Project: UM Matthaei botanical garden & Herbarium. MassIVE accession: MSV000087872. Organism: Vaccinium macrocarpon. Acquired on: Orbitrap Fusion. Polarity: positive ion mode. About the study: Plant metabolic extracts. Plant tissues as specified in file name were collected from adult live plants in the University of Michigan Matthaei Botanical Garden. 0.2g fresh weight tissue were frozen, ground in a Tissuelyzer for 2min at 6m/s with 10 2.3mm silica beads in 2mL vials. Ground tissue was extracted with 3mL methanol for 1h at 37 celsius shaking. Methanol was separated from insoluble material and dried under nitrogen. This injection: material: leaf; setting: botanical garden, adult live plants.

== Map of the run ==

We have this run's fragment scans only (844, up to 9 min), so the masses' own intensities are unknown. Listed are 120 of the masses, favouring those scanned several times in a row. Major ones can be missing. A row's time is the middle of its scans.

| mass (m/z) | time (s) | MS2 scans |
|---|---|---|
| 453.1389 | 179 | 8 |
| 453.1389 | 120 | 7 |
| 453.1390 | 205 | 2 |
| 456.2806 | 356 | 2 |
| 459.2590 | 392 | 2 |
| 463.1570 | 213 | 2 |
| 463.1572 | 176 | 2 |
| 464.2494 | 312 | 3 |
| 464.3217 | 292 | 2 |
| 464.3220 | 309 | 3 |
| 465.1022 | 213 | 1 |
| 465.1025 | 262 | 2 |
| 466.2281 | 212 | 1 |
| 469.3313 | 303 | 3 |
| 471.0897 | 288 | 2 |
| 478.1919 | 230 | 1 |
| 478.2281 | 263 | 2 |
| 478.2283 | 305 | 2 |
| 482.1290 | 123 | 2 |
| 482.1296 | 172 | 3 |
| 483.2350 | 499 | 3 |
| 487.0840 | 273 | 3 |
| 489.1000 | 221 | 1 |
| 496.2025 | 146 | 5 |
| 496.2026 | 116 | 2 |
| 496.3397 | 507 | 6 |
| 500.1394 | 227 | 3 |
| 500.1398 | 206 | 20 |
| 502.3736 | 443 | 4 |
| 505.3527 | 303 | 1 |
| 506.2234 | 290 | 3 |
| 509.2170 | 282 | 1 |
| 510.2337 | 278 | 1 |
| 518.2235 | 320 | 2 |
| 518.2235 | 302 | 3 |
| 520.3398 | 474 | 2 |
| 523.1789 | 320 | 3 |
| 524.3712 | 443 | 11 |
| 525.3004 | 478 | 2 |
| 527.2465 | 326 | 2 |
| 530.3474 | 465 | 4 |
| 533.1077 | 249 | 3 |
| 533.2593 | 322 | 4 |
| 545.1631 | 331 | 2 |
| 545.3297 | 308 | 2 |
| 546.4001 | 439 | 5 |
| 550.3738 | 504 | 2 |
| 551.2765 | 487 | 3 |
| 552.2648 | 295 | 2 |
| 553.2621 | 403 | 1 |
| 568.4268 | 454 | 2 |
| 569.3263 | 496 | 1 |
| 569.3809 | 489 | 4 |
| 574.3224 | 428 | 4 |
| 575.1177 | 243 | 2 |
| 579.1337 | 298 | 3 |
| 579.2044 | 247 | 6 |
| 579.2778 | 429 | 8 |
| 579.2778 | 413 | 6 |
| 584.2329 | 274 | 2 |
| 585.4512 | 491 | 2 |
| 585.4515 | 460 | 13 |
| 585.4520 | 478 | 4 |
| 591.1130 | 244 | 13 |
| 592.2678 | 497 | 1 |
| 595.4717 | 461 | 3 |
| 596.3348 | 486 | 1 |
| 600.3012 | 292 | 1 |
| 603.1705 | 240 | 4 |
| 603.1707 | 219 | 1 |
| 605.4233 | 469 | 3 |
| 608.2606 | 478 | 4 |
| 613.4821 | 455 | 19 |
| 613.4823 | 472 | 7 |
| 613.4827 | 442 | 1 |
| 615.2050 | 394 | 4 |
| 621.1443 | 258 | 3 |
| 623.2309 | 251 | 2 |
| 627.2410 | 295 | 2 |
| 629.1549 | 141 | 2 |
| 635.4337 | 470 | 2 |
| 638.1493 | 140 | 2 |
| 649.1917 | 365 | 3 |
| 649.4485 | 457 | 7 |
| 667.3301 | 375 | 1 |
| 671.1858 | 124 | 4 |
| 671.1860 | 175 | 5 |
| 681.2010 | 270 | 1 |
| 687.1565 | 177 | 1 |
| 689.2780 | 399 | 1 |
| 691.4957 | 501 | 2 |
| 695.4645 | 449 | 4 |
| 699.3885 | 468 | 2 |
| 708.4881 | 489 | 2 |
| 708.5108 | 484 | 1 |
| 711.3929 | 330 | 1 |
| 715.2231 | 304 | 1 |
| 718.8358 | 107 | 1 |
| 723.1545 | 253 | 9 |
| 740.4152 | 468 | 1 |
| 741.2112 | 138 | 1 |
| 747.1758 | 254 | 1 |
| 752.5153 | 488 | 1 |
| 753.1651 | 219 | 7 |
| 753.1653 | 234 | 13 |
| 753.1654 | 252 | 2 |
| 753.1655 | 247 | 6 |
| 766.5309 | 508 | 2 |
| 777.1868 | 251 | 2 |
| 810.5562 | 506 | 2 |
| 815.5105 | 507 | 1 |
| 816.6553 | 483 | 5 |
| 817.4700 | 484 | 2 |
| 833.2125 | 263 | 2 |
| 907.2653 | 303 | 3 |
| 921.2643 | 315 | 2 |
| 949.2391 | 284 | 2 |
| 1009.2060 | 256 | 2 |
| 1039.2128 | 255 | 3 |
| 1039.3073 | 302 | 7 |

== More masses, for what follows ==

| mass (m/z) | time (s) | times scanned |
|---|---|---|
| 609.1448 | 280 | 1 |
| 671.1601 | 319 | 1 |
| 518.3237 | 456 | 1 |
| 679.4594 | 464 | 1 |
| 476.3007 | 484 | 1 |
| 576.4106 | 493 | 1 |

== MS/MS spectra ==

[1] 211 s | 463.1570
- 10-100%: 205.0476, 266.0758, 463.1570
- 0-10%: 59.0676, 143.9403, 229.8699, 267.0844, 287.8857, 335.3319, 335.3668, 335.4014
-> Tentatively COc1cc(C(O)C(CO)Oc2c(OC)cc(C(O)C(O)CO)cc2OC)ccc1O (C21H28O10, [M+Na]+). A better scan would help confirm this.
Structure candidates for C21H28O10 [M+Na]+, most likely first:
  COc1cc(C(O)C(CO)Oc2c(OC)cc(C(O)C(O)CO)cc2OC)ccc1O: 0.58
  something else: 0.42
Annotated peaks:
  m/z 463.1570 C21H28NaO10+ precursor
  m/z 267.0844 C11H16NaO6+
  m/z 266.0758 C11H15NaO6+•
  m/z 205.0476 C9H10NaO4+

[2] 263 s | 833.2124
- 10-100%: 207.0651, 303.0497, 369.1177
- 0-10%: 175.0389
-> Tentatively Quercetin 3-(6'''-sinapylglucosyl)(1->2)-galactoside, COc1cc(C=CC(=O)OCC2OC(OC3C(Oc4c(-c5ccc(O)c(O)c5)oc5cc(O)cc(O)c5c4=O)OC(CO)C(O)C3O)C(O)C(O)C2O)cc(OC)c1O or a related isomer (C38H40O21, [M+H]+).
Structure candidates for C38H40O21 [M+H]+, most likely first:
  Quercetin 3-(6'''-sinapylglucosyl)(1->2)-galactoside, COc1cc(C=CC(=O)OCC2OC(OC3C(Oc4c(-c5ccc(O)c(O)c5)oc5cc(O)cc(O)c5c4=O)OC(CO)C(O)C3O)C(O)C(O)C2O)cc(OC)c1O: 0.22
  COc1cc(C=CC(=O)OC2C(OC3C(Oc4c(-c5ccc(O)c(O)c5)oc5cc(O)cc(O)c5c4=O)OC(CO)C(O)C3O)OC(CO)C(O)C2O)cc(OC)c1O (in silico): 0.04
  COc1cc(C=CC(=O)OCC2OC(Oc3c(-c4ccc(O)c(O)c4)oc4cc(O)cc(O)c4c3=O)C(OC3OC(CO)C(O)C(O)C3O)C(O)C2O)cc(OC)c1O (in silico): 0.04
  something else: 0.70
Annotated peaks:
  m/z 369.1177 C17H21O9+
  m/z 303.0497 C15H11O7+
  m/z 207.0651 C11H11O4+
  m/z 175.0389 C10H7O3+

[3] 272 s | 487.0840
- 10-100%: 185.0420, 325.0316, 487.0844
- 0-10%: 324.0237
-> Tentatively Hyperoside, O=c1c(OC2OC(CO)C(O)C(O)C2O)c(-c2ccc(O)c(O)c2)oc2cc(O)cc(O)c12 or a related isomer (C21H20O12, [M+Na]+).
Annotated peaks:
  m/z 487.0844 C21H20NaO12+ precursor
  m/z 325.0316 C15H10NaO7+
  m/z 324.0237 C15H9NaO7+•
  m/z 185.0420 C6H10NaO5+

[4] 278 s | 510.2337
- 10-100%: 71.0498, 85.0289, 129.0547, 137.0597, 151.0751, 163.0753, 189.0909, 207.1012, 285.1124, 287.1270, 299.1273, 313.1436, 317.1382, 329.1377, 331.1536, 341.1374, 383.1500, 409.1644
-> Tentatively Massonianoside B, COc1cc(C2Oc3c(O)cc(CCCO)cc3C2CO)ccc1OC1OC(C)C(O)C(O)C1O or a related isomer (C25H32O10, [M+NH4]+).
Annotated peaks:
  m/z 409.1644 C24H25O6+
  m/z 383.1500 C22H23O6+
  m/z 331.1536 C19H23O5+
  m/z 329.1377 C19H21O5+
  m/z 317.1382 C18H21O5+
  m/z 313.1436 C19H21O4+
  m/z 299.1273 C18H19O4+
  m/z 287.1270 C17H19O4+
  m/z 285.1124 C17H17O4+
  m/z 207.1012 C12H15O3+
  m/z 189.0909 C12H13O2+
  m/z 163.0753 C10H11O2+
  m/z 151.0751 C9H11O2+
  m/z 137.0597 C8H9O2+
  m/z 129.0547 C6H9O3+
  m/z 85.0289 C4H5O2+
  m/z 71.0498 C4H7O+

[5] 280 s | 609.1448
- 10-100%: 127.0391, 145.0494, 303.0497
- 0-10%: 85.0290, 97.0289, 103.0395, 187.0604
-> Tentatively CC(O)(CC(=O)O)CC(=O)OCC1OC(Oc2c(-c3ccc(O)c(O)c3)oc3cc(O)cc(O)c3c2=O)C(O)C(O)C1O or a related isomer (C27H28O16, [M+H]+).
Structure candidates for C27H28O16 [M+H]+, most likely first:
  CC(O)(CC(=O)O)CC(=O)OCC1OC(Oc2c(-c3ccc(O)c(O)c3)oc3cc(O)cc(O)c3c2=O)C(O)C(O)C1O: 0.34
  something else: 0.66
Annotated peaks:
  m/z 303.0497 C15H11O7+
  m/z 145.0494 C6H9O4+
  m/z 127.0391 C6H7O3+
  m/z 103.0395 C4H7O3+
  m/z 97.0289 C5H5O2+
  m/z 85.0290 C4H5O2+

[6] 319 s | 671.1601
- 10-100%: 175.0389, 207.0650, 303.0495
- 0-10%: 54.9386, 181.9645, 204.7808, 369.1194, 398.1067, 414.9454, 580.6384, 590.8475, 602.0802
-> Tentatively COc1cc(C=CC(=O)OCC2OC(Oc3c(-c4ccc(O)c(O)c4)oc4cc(O)cc(O)c4c3=O)C(O)C(O)C2O)cc(OC)c1O or a related isomer (C32H30O16, [M+H]+). Class: Flavonoids.
Structure candidates for C32H30O16 [M+H]+, most likely first:
  COc1cc(C=CC(=O)OCC2OC(Oc3c(-c4ccc(O)c(O)c4)oc4cc(O)cc(O)c4c3=O)C(O)C(O)C2O)cc(OC)c1O: 0.28
  COc1cc(C=CC(=O)OCC2OC(Oc3cc(O)c4c(=O)c(O)c(-c5ccc(O)c(O)c5)oc4c3)C(O)C(O)C2O)cc(OC)c1O (in silico): 0.07
  COc1cc(C=CC(=O)OCC2OC(Oc3cc4oc(-c5ccc(O)c(O)c5)cc(=O)c4c(O)c3O)C(O)C(O)C2O)cc(OC)c1O (in silico): 0.04
  something else: 0.61
Annotated peaks:
  m/z 369.1194 C17H21O9+
  m/z 303.0495 C15H11O7+
  m/z 207.0650 C11H11O4+
  m/z 175.0389 C10H7O3+

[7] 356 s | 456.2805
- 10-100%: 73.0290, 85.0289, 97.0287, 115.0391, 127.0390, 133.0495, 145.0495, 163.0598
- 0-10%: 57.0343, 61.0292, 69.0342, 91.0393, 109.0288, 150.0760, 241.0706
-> Tentatively CCCCCCCCOC1OC(COC2OC(C)C(O)C(O)C2O)C(O)C(O)C1O or a related isomer (C20H38O10, [M+NH4]+).
Annotated peaks:
  m/z 241.0706 C11H13O6+
  m/z 163.0598 C6H11O5+
  m/z 150.0760 C5H12NO4+
  m/z 145.0495 C6H9O4+
  m/z 133.0495 C5H9O4+
  m/z 127.0390 C6H7O3+
  m/z 115.0391 C5H7O3+
  m/z 97.0287 C5H5O2+
  m/z 91.0393 C3H7O3+
  m/z 85.0289 C4H5O2+
  m/z 73.0290 C3H5O2+
  m/z 69.0342 C4H5O+
  m/z 61.0292 C2H5O2+
  m/z 57.0343 C3H5O+

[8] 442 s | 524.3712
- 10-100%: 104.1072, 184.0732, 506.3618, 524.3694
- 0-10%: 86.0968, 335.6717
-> Level 3: LPC 18:0 | C26H54NO7P | [M+H]+.
Annotated peaks:
  m/z 524.3694 C26H55NO7P+ precursor
  m/z 506.3618 C26H53NO6P+
  m/z 184.0732 C5H15NO4P+
  m/z 104.1072 C5H14NO+
  m/z 86.0968 C5H12N+

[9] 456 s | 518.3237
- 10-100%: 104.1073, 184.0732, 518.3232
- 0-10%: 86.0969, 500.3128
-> [M+H]+ of LPC 18:3, C26H48NO7P (rule-based lipid annotation).
Annotated peaks:
  m/z 518.3232 C26H49NO7P+ precursor
  m/z 500.3128 C26H47NO6P+
  m/z 184.0732 C5H15NO4P+
  m/z 104.1073 C5H14NO+
  m/z 86.0969 C5H12N+

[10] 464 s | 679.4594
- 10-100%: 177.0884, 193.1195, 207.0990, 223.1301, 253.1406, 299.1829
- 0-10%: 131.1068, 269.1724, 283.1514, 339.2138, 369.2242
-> [M+Na]+ of C33H68O12, probably PPG (11), CC(O)COC(C)COC(C)COC(C)COC(C)COC(C)COC(C)COC(C)COC(C)COC(C)COC(C)CO. Another ion of the same compound would help confirm this.
Annotated peaks:
  m/z 299.1829 C14H28NaO5+
  m/z 269.1724 C13H26NaO4+
  m/z 131.1068 C7H15O2+

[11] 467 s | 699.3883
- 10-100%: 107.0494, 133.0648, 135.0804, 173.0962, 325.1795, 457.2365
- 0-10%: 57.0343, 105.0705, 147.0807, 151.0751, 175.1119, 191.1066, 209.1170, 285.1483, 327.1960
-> Tentatively CCCCOCC(O)COc1ccc(C(C)(C)c2ccc(OCC(O)COc3ccc(C(C)(C)c4ccc(OCC5CO5)cc4)cc3)cc2)cc1 or a related isomer (C43H54O8, [M+H]+).
Structure candidates for C43H54O8 [M+H]+, most likely first:
  CCCCOCC(O)COc1ccc(C(C)(C)c2ccc(OCC(O)COc3ccc(C(C)(C)c4ccc(OCC5CO5)cc4)cc3)cc2)cc1: 0.40
  CC(C)COCC(O)COc1ccc(C(C)(C)c2ccc(OCC(O)COc3ccc(C(C)(C)c4ccc(OCC5CO5)cc4)cc3)cc2)cc1: 0.12
  something else: 0.48
Annotated peaks:
  m/z 457.2365 C30H33O4+
  m/z 327.1960 C21H27O3+
  m/z 325.1795 C21H25O3+
  m/z 209.1170 C12H17O3+
  m/z 191.1066 C12H15O2+
  m/z 175.1119 C12H15O+
  m/z 173.0962 C12H13O+
  m/z 147.0807 C10H11O+
  m/z 135.0804 C9H11O+
  m/z 133.0648 C9H9O+
  m/z 107.0494 C7H7O+
  m/z 105.0705 C8H9+

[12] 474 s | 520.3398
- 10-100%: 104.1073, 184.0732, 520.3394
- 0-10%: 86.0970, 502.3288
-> [M+H]+ of LPC 18:2, C26H50NO7P (rule-based lipid annotation).
Annotated peaks:
  m/z 520.3394 C26H51NO7P+ precursor
  m/z 502.3288 C26H49NO6P+
  m/z 184.0732 C5H15NO4P+
  m/z 104.1073 C5H14NO+
  m/z 86.0970 C5H12N+

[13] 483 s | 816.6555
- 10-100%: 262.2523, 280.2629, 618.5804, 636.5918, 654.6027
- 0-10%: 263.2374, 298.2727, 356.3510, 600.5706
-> A weak lead: HexCer 40:1;O4, C46H89NO10, [M+H]+.
Annotated peaks:
  m/z 654.6027 C40H80NO5+
  m/z 636.5918 C40H78NO4+
  m/z 618.5804 C40H76NO3+
  m/z 356.3510 C22H46NO2+
  m/z 280.2629 C18H34NO+
  m/z 262.2523 C18H32N+

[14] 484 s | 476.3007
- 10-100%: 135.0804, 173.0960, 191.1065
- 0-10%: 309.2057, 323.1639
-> [M+NH4]+ of C27H38O6, probably CCCCOCCOCC(O)COc1ccc(C(C)(C)c2ccc(OCC3CO3)cc2)cc1.
Structure candidates for C27H38O6 [M+NH4]+, most likely first:
  CCCCOCCOCC(O)COc1ccc(C(C)(C)c2ccc(OCC3CO3)cc2)cc1: 0.78
  something else: 0.22
Annotated peaks:
  m/z 309.2057 C18H29O4+ from *C(C)(C)c1ccc(OCC(O)COCCOCCCC)cc1
  m/z 191.1065 C12H15O2+ from *C(C)(C)c1ccc(OCC2CO2)cc1
  m/z 173.0960 C12H13O+
  m/z 135.0804 C9H11O+

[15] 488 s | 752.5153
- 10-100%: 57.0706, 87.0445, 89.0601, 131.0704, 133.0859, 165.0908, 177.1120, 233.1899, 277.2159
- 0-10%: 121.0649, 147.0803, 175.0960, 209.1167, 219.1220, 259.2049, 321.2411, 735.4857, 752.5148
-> [M+NH4]+ of C38H70O13, probably CC(C)(C)CC(C)(C)c1ccc(OCCOCCOCCOCCOCCOCCOCCOCCOCCOCCOCCOCCO)cc1.
Structure candidates for C38H70O13 [M+NH4]+, most likely first:
  CC(C)(C)CC(C)(C)c1ccc(OCCOCCOCCOCCOCCOCCOCCOCCOCCOCCOCCOCCO)cc1: 0.74
  CCCCCCCCc1ccc(OCCOCCOCCOCCOCCOCCOCCOCCOCCOCCOCCOCCO)cc1: 0.04
  something else: 0.22
Annotated peaks:
  m/z 752.5148 C38H74NO13+ precursor
  m/z 277.2159 C18H29O2+ from *CCOCCOc1ccc(C(C)(C)CC(C)(C)C)cc1
  m/z 259.2049 C18H27O+
  m/z 233.1899 C16H25O+ from *CCOc1ccc(C(C)(C)CC(C)(C)C)cc1
  m/z 219.1220 C10H19O5+
  m/z 209.1167 C12H17O3+
  m/z 177.1120 C8H17O4+ from *CCOCCOCCOCCO
  m/z 175.0960 C8H15O4+
  m/z 165.0908 C10H13O2+
  m/z 147.0803 C10H11O+
  m/z 133.0859 C6H13O3+ from *CCOCCOCCO
  m/z 131.0704 C6H11O3+
  m/z 121.0649 C8H9O+
  m/z 89.0601 C4H9O2+ from *CCOCCO
  m/z 87.0445 C4H7O2+
  m/z 57.0706 C4H9+ from *C(C)(C)C

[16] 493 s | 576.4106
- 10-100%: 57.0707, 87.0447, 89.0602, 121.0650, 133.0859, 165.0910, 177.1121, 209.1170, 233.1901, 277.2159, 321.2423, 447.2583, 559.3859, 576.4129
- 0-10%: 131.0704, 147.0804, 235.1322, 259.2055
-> Tentatively Anapoe-X-114, CC(C)(C)CC(C)(C)c1ccc(OCCOCCOCCOCCOCCOCCOCCOCCO)cc1 (C30H54O9, [M+NH4]+).
Structure candidates for C30H54O9 [M+NH4]+, most likely first:
  Anapoe-X-114, CC(C)(C)CC(C)(C)c1ccc(OCCOCCOCCOCCOCCOCCOCCOCCO)cc1: 0.54
  CCCCCCCCc1ccc(OCCOCCOCCOCCOCCOCCOCCOCCO)cc1: 0.11
  something else: 0.35
Annotated peaks:
  m/z 576.4129 C30H58NO9+ precursor
  m/z 559.3859 C30H55O9+
  m/z 447.2583 C22H39O9+
  m/z 277.2159 C18H29O2+
  m/z 259.2055 C18H27O+
  m/z 235.1322 C14H19O3+
  m/z 233.1901 C16H25O+
  m/z 209.1170 C12H17O3+
  m/z 177.1121 C8H17O4+
  m/z 165.0910 C10H13O2+
  m/z 147.0804 C10H11O+
  m/z 133.0859 C6H13O3+
  m/z 131.0704 C6H11O3+
  m/z 121.0650 C8H9O+
  m/z 89.0602 C4H9O2+
  m/z 87.0447 C4H7O2+
  m/z 57.0707 C4H9+

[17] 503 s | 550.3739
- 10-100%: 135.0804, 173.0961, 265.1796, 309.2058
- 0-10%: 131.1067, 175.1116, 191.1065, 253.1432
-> Tentatively CCCCOCCOCC(O)COc1ccc(C(C)(C)c2ccc(OCC(O)COCCCC)cc2)cc1 (C31H48O7, [M+NH4]+). Class: Benzene and substituted derivatives.
Structure candidates for C31H48O7 [M+NH4]+, most likely first:
  CCCCOCCOCC(O)COc1ccc(C(C)(C)c2ccc(OCC(O)COCCCC)cc2)cc1: 0.65
  CC(C)COCCOCC(O)COc1ccc(C(C)(C)c2ccc(OCC(O)COCC(C)C)cc2)cc1 (in silico): 0.03
  something else: 0.32
Annotated peaks:
  m/z 309.2058 C18H29O4+
  m/z 265.1796 C16H25O3+
  m/z 173.0961 C12H13O+
  m/z 135.0804 C9H11O+
  m/z 131.1067 C7H15O2+

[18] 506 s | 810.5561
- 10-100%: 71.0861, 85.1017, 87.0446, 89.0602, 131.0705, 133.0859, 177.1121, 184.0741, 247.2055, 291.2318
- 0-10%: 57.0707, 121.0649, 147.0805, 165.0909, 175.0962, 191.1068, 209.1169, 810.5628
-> Tentatively CCCCCCCCCc1ccc(OCCOCCOCCOCCOCCOCCOCCOCCOCCOCCOCCOCCOCCO)cc1 or a related isomer (C41H76O14, [M+NH4]+).
Structure candidates for C41H76O14 [M+NH4]+, most likely first:
  CCCCCCCCCc1ccc(OCCOCCOCCOCCOCCOCCOCCOCCOCCOCCOCCOCCOCCO)cc1: 0.23
  CCCCCCC(C)(C)c1ccc(OCCOCCOCCOCCOCCOCCOCCOCCOCCOCCOCCOCCOCCO)cc1: 0.05
  CCC(C)CCC(CC)c1ccc(OCCOCCOCCOCCOCCOCCOCCOCCOCCOCCOCCOCCOCCO)cc1: 0.05
  CCCCCC(C)(CC)c1ccc(OCCOCCOCCOCCOCCOCCOCCOCCOCCOCCOCCOCCOCCO)cc1: 0.03
  something else: 0.64
Annotated peaks:
  m/z 810.5628 C41H80NO14+ precursor
  m/z 291.2318 C19H31O2+
  m/z 247.2055 C17H27O+
  m/z 209.1169 C12H17O3+
  m/z 191.1068 C12H15O2+
  m/z 177.1121 C8H17O4+
  m/z 175.0962 C8H15O4+
  m/z 165.0909 C10H13O2+
  m/z 147.0805 C10H11O+
  m/z 133.0859 C6H13O3+
  m/z 131.0705 C6H11O3+
  m/z 121.0649 C8H9O+
  m/z 89.0602 C4H9O2+
  m/z 87.0446 C4H7O2+
  m/z 85.1017 C6H13+
  m/z 71.0861 C5H11+
  m/z 57.0707 C4H9+

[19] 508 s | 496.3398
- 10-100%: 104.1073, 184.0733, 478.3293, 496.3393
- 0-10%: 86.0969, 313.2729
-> LPC 16:0, C24H50NO7P, [M+H]+; lysophosphatidylcholine by its class-specific fragments.
Annotated peaks:
  m/z 496.3393 C24H51NO7P+ precursor
  m/z 478.3293 C24H49NO6P+
  m/z 184.0733 C5H15NO4P+
  m/z 104.1073 C5H14NO+
  m/z 86.0969 C5H12N+

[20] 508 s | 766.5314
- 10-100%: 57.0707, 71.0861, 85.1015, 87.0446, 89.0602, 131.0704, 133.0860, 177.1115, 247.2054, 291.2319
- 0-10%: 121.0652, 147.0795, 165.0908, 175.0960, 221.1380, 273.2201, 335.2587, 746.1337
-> Tentatively CCCCCCCCCc1ccc(OCCOCCOCCOCCOCCOCCOCCOCCOCCOCCOCCOCCO)cc1 or a related isomer (C39H72O13, [M+NH4]+).
Structure candidates for C39H72O13 [M+NH4]+, most likely first:
  CCCCCCCCCc1ccc(OCCOCCOCCOCCOCCOCCOCCOCCOCCOCCOCCOCCO)cc1: 0.34
  CCCCCCC(C)(C)c1ccc(OCCOCCOCCOCCOCCOCCOCCOCCOCCOCCOCCOCCO)cc1: 0.10
  CCC(C)CCC(CC)c1ccc(OCCOCCOCCOCCOCCOCCOCCOCCOCCOCCOCCOCCO)cc1: 0.06
  CCCCC(CCCC)c1ccc(OCCOCCOCCOCCOCCOCCOCCOCCOCCOCCOCCOCCO)cc1: 0.03
  something else: 0.47
Annotated peaks:
  m/z 335.2587 C21H35O3+
  m/z 291.2319 C19H31O2+
  m/z 247.2054 C17H27O+
  m/z 221.1380 C10H21O5+
  m/z 177.1115 C8H17O4+
  m/z 175.0960 C8H15O4+
  m/z 165.0908 C10H13O2+
  m/z 133.0860 C6H13O3+
  m/z 131.0704 C6H11O3+
  m/z 121.0652 C8H9O+
  m/z 89.0602 C4H9O2+
  m/z 87.0446 C4H7O2+
  m/z 85.1015 C6H13+
  m/z 71.0861 C5H11+
  m/z 57.0707 C4H9+

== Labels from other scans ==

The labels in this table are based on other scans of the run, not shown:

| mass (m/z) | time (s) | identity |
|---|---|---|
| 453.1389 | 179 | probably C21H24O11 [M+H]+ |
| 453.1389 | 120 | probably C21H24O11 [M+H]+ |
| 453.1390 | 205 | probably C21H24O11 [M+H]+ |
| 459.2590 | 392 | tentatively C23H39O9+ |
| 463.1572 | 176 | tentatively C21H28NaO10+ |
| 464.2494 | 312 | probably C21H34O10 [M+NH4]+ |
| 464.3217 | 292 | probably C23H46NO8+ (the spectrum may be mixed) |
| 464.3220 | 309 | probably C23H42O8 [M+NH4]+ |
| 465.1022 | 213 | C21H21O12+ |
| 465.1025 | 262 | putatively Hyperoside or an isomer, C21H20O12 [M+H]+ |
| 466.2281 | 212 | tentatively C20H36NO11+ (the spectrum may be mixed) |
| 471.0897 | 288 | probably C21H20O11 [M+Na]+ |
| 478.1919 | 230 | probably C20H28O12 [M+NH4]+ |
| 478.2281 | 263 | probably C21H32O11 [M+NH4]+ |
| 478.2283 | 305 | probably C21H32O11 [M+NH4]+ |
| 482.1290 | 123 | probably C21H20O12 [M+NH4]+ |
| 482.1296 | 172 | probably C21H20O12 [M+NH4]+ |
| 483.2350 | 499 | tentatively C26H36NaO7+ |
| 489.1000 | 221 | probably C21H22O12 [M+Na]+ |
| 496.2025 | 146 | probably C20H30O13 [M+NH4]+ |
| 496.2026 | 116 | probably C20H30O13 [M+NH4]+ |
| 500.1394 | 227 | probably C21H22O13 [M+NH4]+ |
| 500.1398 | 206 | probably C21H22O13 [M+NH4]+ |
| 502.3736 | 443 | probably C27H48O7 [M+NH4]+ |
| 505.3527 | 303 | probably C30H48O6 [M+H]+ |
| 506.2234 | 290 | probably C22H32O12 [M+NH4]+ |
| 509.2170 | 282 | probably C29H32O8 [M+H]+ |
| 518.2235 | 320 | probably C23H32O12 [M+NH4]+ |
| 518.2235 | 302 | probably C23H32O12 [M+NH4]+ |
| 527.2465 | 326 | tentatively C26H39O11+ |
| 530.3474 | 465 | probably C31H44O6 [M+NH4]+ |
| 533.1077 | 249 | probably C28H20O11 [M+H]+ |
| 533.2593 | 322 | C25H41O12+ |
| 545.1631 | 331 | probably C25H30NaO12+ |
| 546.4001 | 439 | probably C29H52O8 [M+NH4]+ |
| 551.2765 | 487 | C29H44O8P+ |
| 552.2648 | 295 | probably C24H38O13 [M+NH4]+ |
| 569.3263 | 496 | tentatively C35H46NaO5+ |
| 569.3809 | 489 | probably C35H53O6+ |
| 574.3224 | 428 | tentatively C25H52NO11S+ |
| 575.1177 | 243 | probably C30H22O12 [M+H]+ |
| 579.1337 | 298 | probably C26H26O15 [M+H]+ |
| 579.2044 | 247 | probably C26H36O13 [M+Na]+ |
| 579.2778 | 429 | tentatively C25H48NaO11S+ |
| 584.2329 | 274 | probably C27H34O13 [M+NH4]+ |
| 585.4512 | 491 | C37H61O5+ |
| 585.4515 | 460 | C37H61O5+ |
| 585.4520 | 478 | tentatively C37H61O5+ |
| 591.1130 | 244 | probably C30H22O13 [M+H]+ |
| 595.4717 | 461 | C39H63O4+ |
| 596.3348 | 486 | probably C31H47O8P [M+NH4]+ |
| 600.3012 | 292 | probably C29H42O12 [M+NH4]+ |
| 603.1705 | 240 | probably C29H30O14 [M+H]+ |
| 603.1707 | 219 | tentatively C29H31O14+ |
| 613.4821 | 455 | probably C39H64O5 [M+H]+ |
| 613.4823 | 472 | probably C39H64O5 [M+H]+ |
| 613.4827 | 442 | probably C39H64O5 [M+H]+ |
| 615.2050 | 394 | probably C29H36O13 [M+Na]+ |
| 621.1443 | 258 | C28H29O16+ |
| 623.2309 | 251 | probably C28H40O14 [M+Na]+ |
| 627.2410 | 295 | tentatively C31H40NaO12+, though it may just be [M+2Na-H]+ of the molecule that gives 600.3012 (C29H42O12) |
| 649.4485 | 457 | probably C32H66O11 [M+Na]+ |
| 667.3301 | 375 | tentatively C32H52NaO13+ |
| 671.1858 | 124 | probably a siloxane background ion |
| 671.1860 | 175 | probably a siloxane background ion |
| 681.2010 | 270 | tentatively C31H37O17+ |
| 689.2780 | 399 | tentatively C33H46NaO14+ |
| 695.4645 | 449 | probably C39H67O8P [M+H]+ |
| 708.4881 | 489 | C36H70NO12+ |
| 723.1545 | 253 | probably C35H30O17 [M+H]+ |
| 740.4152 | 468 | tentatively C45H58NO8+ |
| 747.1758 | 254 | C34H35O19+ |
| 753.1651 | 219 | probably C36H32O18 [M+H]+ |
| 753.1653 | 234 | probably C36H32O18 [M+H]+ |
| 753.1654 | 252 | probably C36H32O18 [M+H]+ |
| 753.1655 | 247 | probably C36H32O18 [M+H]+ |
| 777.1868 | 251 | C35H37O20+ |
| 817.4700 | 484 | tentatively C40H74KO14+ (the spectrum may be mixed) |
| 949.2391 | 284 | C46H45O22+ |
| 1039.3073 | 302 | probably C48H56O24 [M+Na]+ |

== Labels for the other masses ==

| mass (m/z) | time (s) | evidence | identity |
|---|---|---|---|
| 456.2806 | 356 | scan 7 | tentatively CCCCCCCCOC1OC(COC2OC(C)C(O)C(O)C2O)C(O)C(O)C1O or an isomer, C20H38O10 [M+NH4]+ |
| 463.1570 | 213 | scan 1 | tentatively COc1cc(C(O)C(CO)Oc2c(OC)cc(C(O)C(O)CO)cc2OC)ccc1O, C21H28O10 [M+Na]+ |
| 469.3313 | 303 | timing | probably [M+H-2H2O]+ of the molecule that gives 505.3527 (C30H48O6) |
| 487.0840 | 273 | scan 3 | tentatively Hyperoside or an isomer, C21H20O12 [M+Na]+ |
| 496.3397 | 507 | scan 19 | LPC 16:0, C24H50NO7P [M+H]+ |
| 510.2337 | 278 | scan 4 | tentatively Massonianoside B or an isomer, C25H32O10 [M+NH4]+ |
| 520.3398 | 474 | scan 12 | LPC 18:2, C26H50NO7P [M+H]+ |
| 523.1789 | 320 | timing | probably [M+Na]+ of the molecule that gives 518.2235 (C23H32O12) |
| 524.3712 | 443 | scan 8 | LPC 18:0, C26H54NO7P [M+H]+ |
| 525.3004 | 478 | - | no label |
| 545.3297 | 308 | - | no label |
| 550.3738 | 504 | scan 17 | tentatively CCCCOCCOCC(O)COc1ccc(C(C)(C)c2ccc(OCC(O)COCCCC)cc2)cc1, C31H48O7 [M+NH4]+, usually a lab contaminant |
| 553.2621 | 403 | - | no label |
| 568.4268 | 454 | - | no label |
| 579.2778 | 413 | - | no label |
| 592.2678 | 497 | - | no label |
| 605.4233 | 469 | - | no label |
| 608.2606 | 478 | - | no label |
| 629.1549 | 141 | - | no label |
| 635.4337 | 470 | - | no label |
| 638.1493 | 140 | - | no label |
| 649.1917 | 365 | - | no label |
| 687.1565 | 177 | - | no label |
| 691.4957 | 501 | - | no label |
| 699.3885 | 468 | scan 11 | tentatively CCCCOCC(O)COc1ccc(C(C)(C)c2ccc(OCC(O)COc3ccc(C(C)(C)c4ccc(OCC5CO5)cc4)cc3)cc2)cc1 or an isomer, C43H54O8 [M+H]+ |
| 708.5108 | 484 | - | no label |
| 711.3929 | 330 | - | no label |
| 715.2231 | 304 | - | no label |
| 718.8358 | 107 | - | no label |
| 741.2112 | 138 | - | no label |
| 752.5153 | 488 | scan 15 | likely CC(C)(C)CC(C)(C)c1ccc(OCCOCCOCCOCCOCCOCCOCCOCCOCCOCCOCCOCCO)cc1, C38H70O13 [M+NH4]+, usually a lab contaminant |
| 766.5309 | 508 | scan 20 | tentatively CCCCCCCCCc1ccc(OCCOCCOCCOCCOCCOCCOCCOCCOCCOCCOCCOCCO)cc1 or an isomer, C39H72O13 [M+NH4]+, usually a lab contaminant |
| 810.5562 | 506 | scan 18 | tentatively CCCCCCCCCc1ccc(OCCOCCOCCOCCOCCOCCOCCOCCOCCOCCOCCOCCOCCO)cc1 or an isomer, C41H76O14 [M+NH4]+, usually a lab contaminant |
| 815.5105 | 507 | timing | probably [M+Na]+ of the molecule that gives 810.5562 (C41H76O14), usually a lab contaminant |
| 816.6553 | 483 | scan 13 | tentatively HexCer 40:1;O4, C46H89NO10 [M+H]+ |
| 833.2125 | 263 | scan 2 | tentatively Quercetin 3-(6'''-sinapylglucosyl)(1->2)-galactoside or an isomer, C38H40O21 [M+H]+ |
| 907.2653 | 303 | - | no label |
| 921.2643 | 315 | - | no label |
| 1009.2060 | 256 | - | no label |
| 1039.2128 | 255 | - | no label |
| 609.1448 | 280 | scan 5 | tentatively CC(O)(CC(=O)O)CC(=O)OCC1OC(Oc2c(-c3ccc(O)c(O)c3)oc3cc(O)cc(O)c3c2=O)C(O)C(O)C1O or an isomer, C27H28O16 [M+H]+ |
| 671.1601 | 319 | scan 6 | tentatively COc1cc(C=CC(=O)OCC2OC(Oc3c(-c4ccc(O)c(O)c4)oc4cc(O)cc(O)c4c3=O)C(O)C(O)C2O)cc(OC)c1O or an isomer, C32H30O16 [M+H]+ |
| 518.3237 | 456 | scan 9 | LPC 18:3, C26H48NO7P [M+H]+ |
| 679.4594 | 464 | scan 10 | likely PPG (11), C33H68O12 [M+Na]+, usually a lab contaminant |
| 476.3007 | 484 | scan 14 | likely CCCCOCCOCC(O)COc1ccc(C(C)(C)c2ccc(OCC3CO3)cc2)cc1, C27H38O6 [M+NH4]+, usually a lab contaminant |
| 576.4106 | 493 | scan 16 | tentatively Anapoe-X-114, C30H54O9 [M+NH4]+, usually a lab contaminant |

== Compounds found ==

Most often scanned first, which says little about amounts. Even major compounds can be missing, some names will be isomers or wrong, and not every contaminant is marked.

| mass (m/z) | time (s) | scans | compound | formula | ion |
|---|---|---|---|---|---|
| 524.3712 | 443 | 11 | LPC 18:0 | C26H54NO7P | [M+H]+ |
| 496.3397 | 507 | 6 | LPC 16:0 | C24H50NO7P | [M+H]+ |
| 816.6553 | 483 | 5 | tentatively HexCer 40:1;O4 | C46H89NO10 | [M+H]+ |
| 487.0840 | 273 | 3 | tentatively Hyperoside or an isomer | C21H20O12 | [M+Na]+ |
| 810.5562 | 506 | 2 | tentatively CCCCCCCCCc1ccc(OCCOCCOCCOCCOCCOCCOCCOCCOCCOCCOCCOCCOCCO)cc1 or an isomer, usually a lab contaminant | C41H76O14 | [M+NH4]+ |
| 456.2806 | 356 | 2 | tentatively CCCCCCCCOC1OC(COC2OC(C)C(O)C(O)C2O)C(O)C(O)C1O or an isomer | C20H38O10 | [M+NH4]+ |
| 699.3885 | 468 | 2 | tentatively CCCCOCC(O)COc1ccc(C(C)(C)c2ccc(OCC(O)COc3ccc(C(C)(C)c4ccc(OCC5CO5)cc4)cc3)cc2)cc1 or an isomer | C43H54O8 | [M+H]+ |
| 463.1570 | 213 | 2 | tentatively COc1cc(C(O)C(CO)Oc2c(OC)cc(C(O)C(O)CO)cc2OC)ccc1O | C21H28O10 | [M+Na]+ |
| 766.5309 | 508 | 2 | tentatively CCCCCCCCCc1ccc(OCCOCCOCCOCCOCCOCCOCCOCCOCCOCCOCCOCCO)cc1 or an isomer, usually a lab contaminant | C39H72O13 | [M+NH4]+ |
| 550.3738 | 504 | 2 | tentatively CCCCOCCOCC(O)COc1ccc(C(C)(C)c2ccc(OCC(O)COCCCC)cc2)cc1, usually a lab contaminant | C31H48O7 | [M+NH4]+ |
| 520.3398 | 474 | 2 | LPC 18:2 | C26H50NO7P | [M+H]+ |
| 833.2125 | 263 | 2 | tentatively Quercetin 3-(6'''-sinapylglucosyl)(1->2)-galactoside or an isomer | C38H40O21 | [M+H]+ |
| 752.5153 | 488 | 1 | likely CC(C)(C)CC(C)(C)c1ccc(OCCOCCOCCOCCOCCOCCOCCOCCOCCOCCOCCOCCO)cc1, usually a lab contaminant | C38H70O13 | [M+NH4]+ |
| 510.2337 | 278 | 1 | tentatively Massonianoside B or an isomer | C25H32O10 | [M+NH4]+ |
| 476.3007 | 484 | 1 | likely CCCCOCCOCC(O)COc1ccc(C(C)(C)c2ccc(OCC3CO3)cc2)cc1, usually a lab contaminant | C27H38O6 | [M+NH4]+ |
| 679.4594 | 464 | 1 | likely PPG (11), usually a lab contaminant | C33H68O12 | [M+Na]+ |
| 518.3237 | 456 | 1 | LPC 18:3 | C26H48NO7P | [M+H]+ |
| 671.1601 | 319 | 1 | tentatively COc1cc(C=CC(=O)OCC2OC(Oc3c(-c4ccc(O)c(O)c4)oc4cc(O)cc(O)c4c3=O)C(O)C(O)C2O)cc(OC)c1O or an isomer | C32H30O16 | [M+H]+ |
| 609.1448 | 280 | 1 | tentatively CC(O)(CC(=O)O)CC(=O)OCC1OC(Oc2c(-c3ccc(O)c(O)c3)oc3cc(O)cc(O)c3c2=O)C(O)C(O)C1O or an isomer | C27H28O16 | [M+H]+ |
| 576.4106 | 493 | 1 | tentatively Anapoe-X-114, usually a lab contaminant | C30H54O9 | [M+NH4]+ |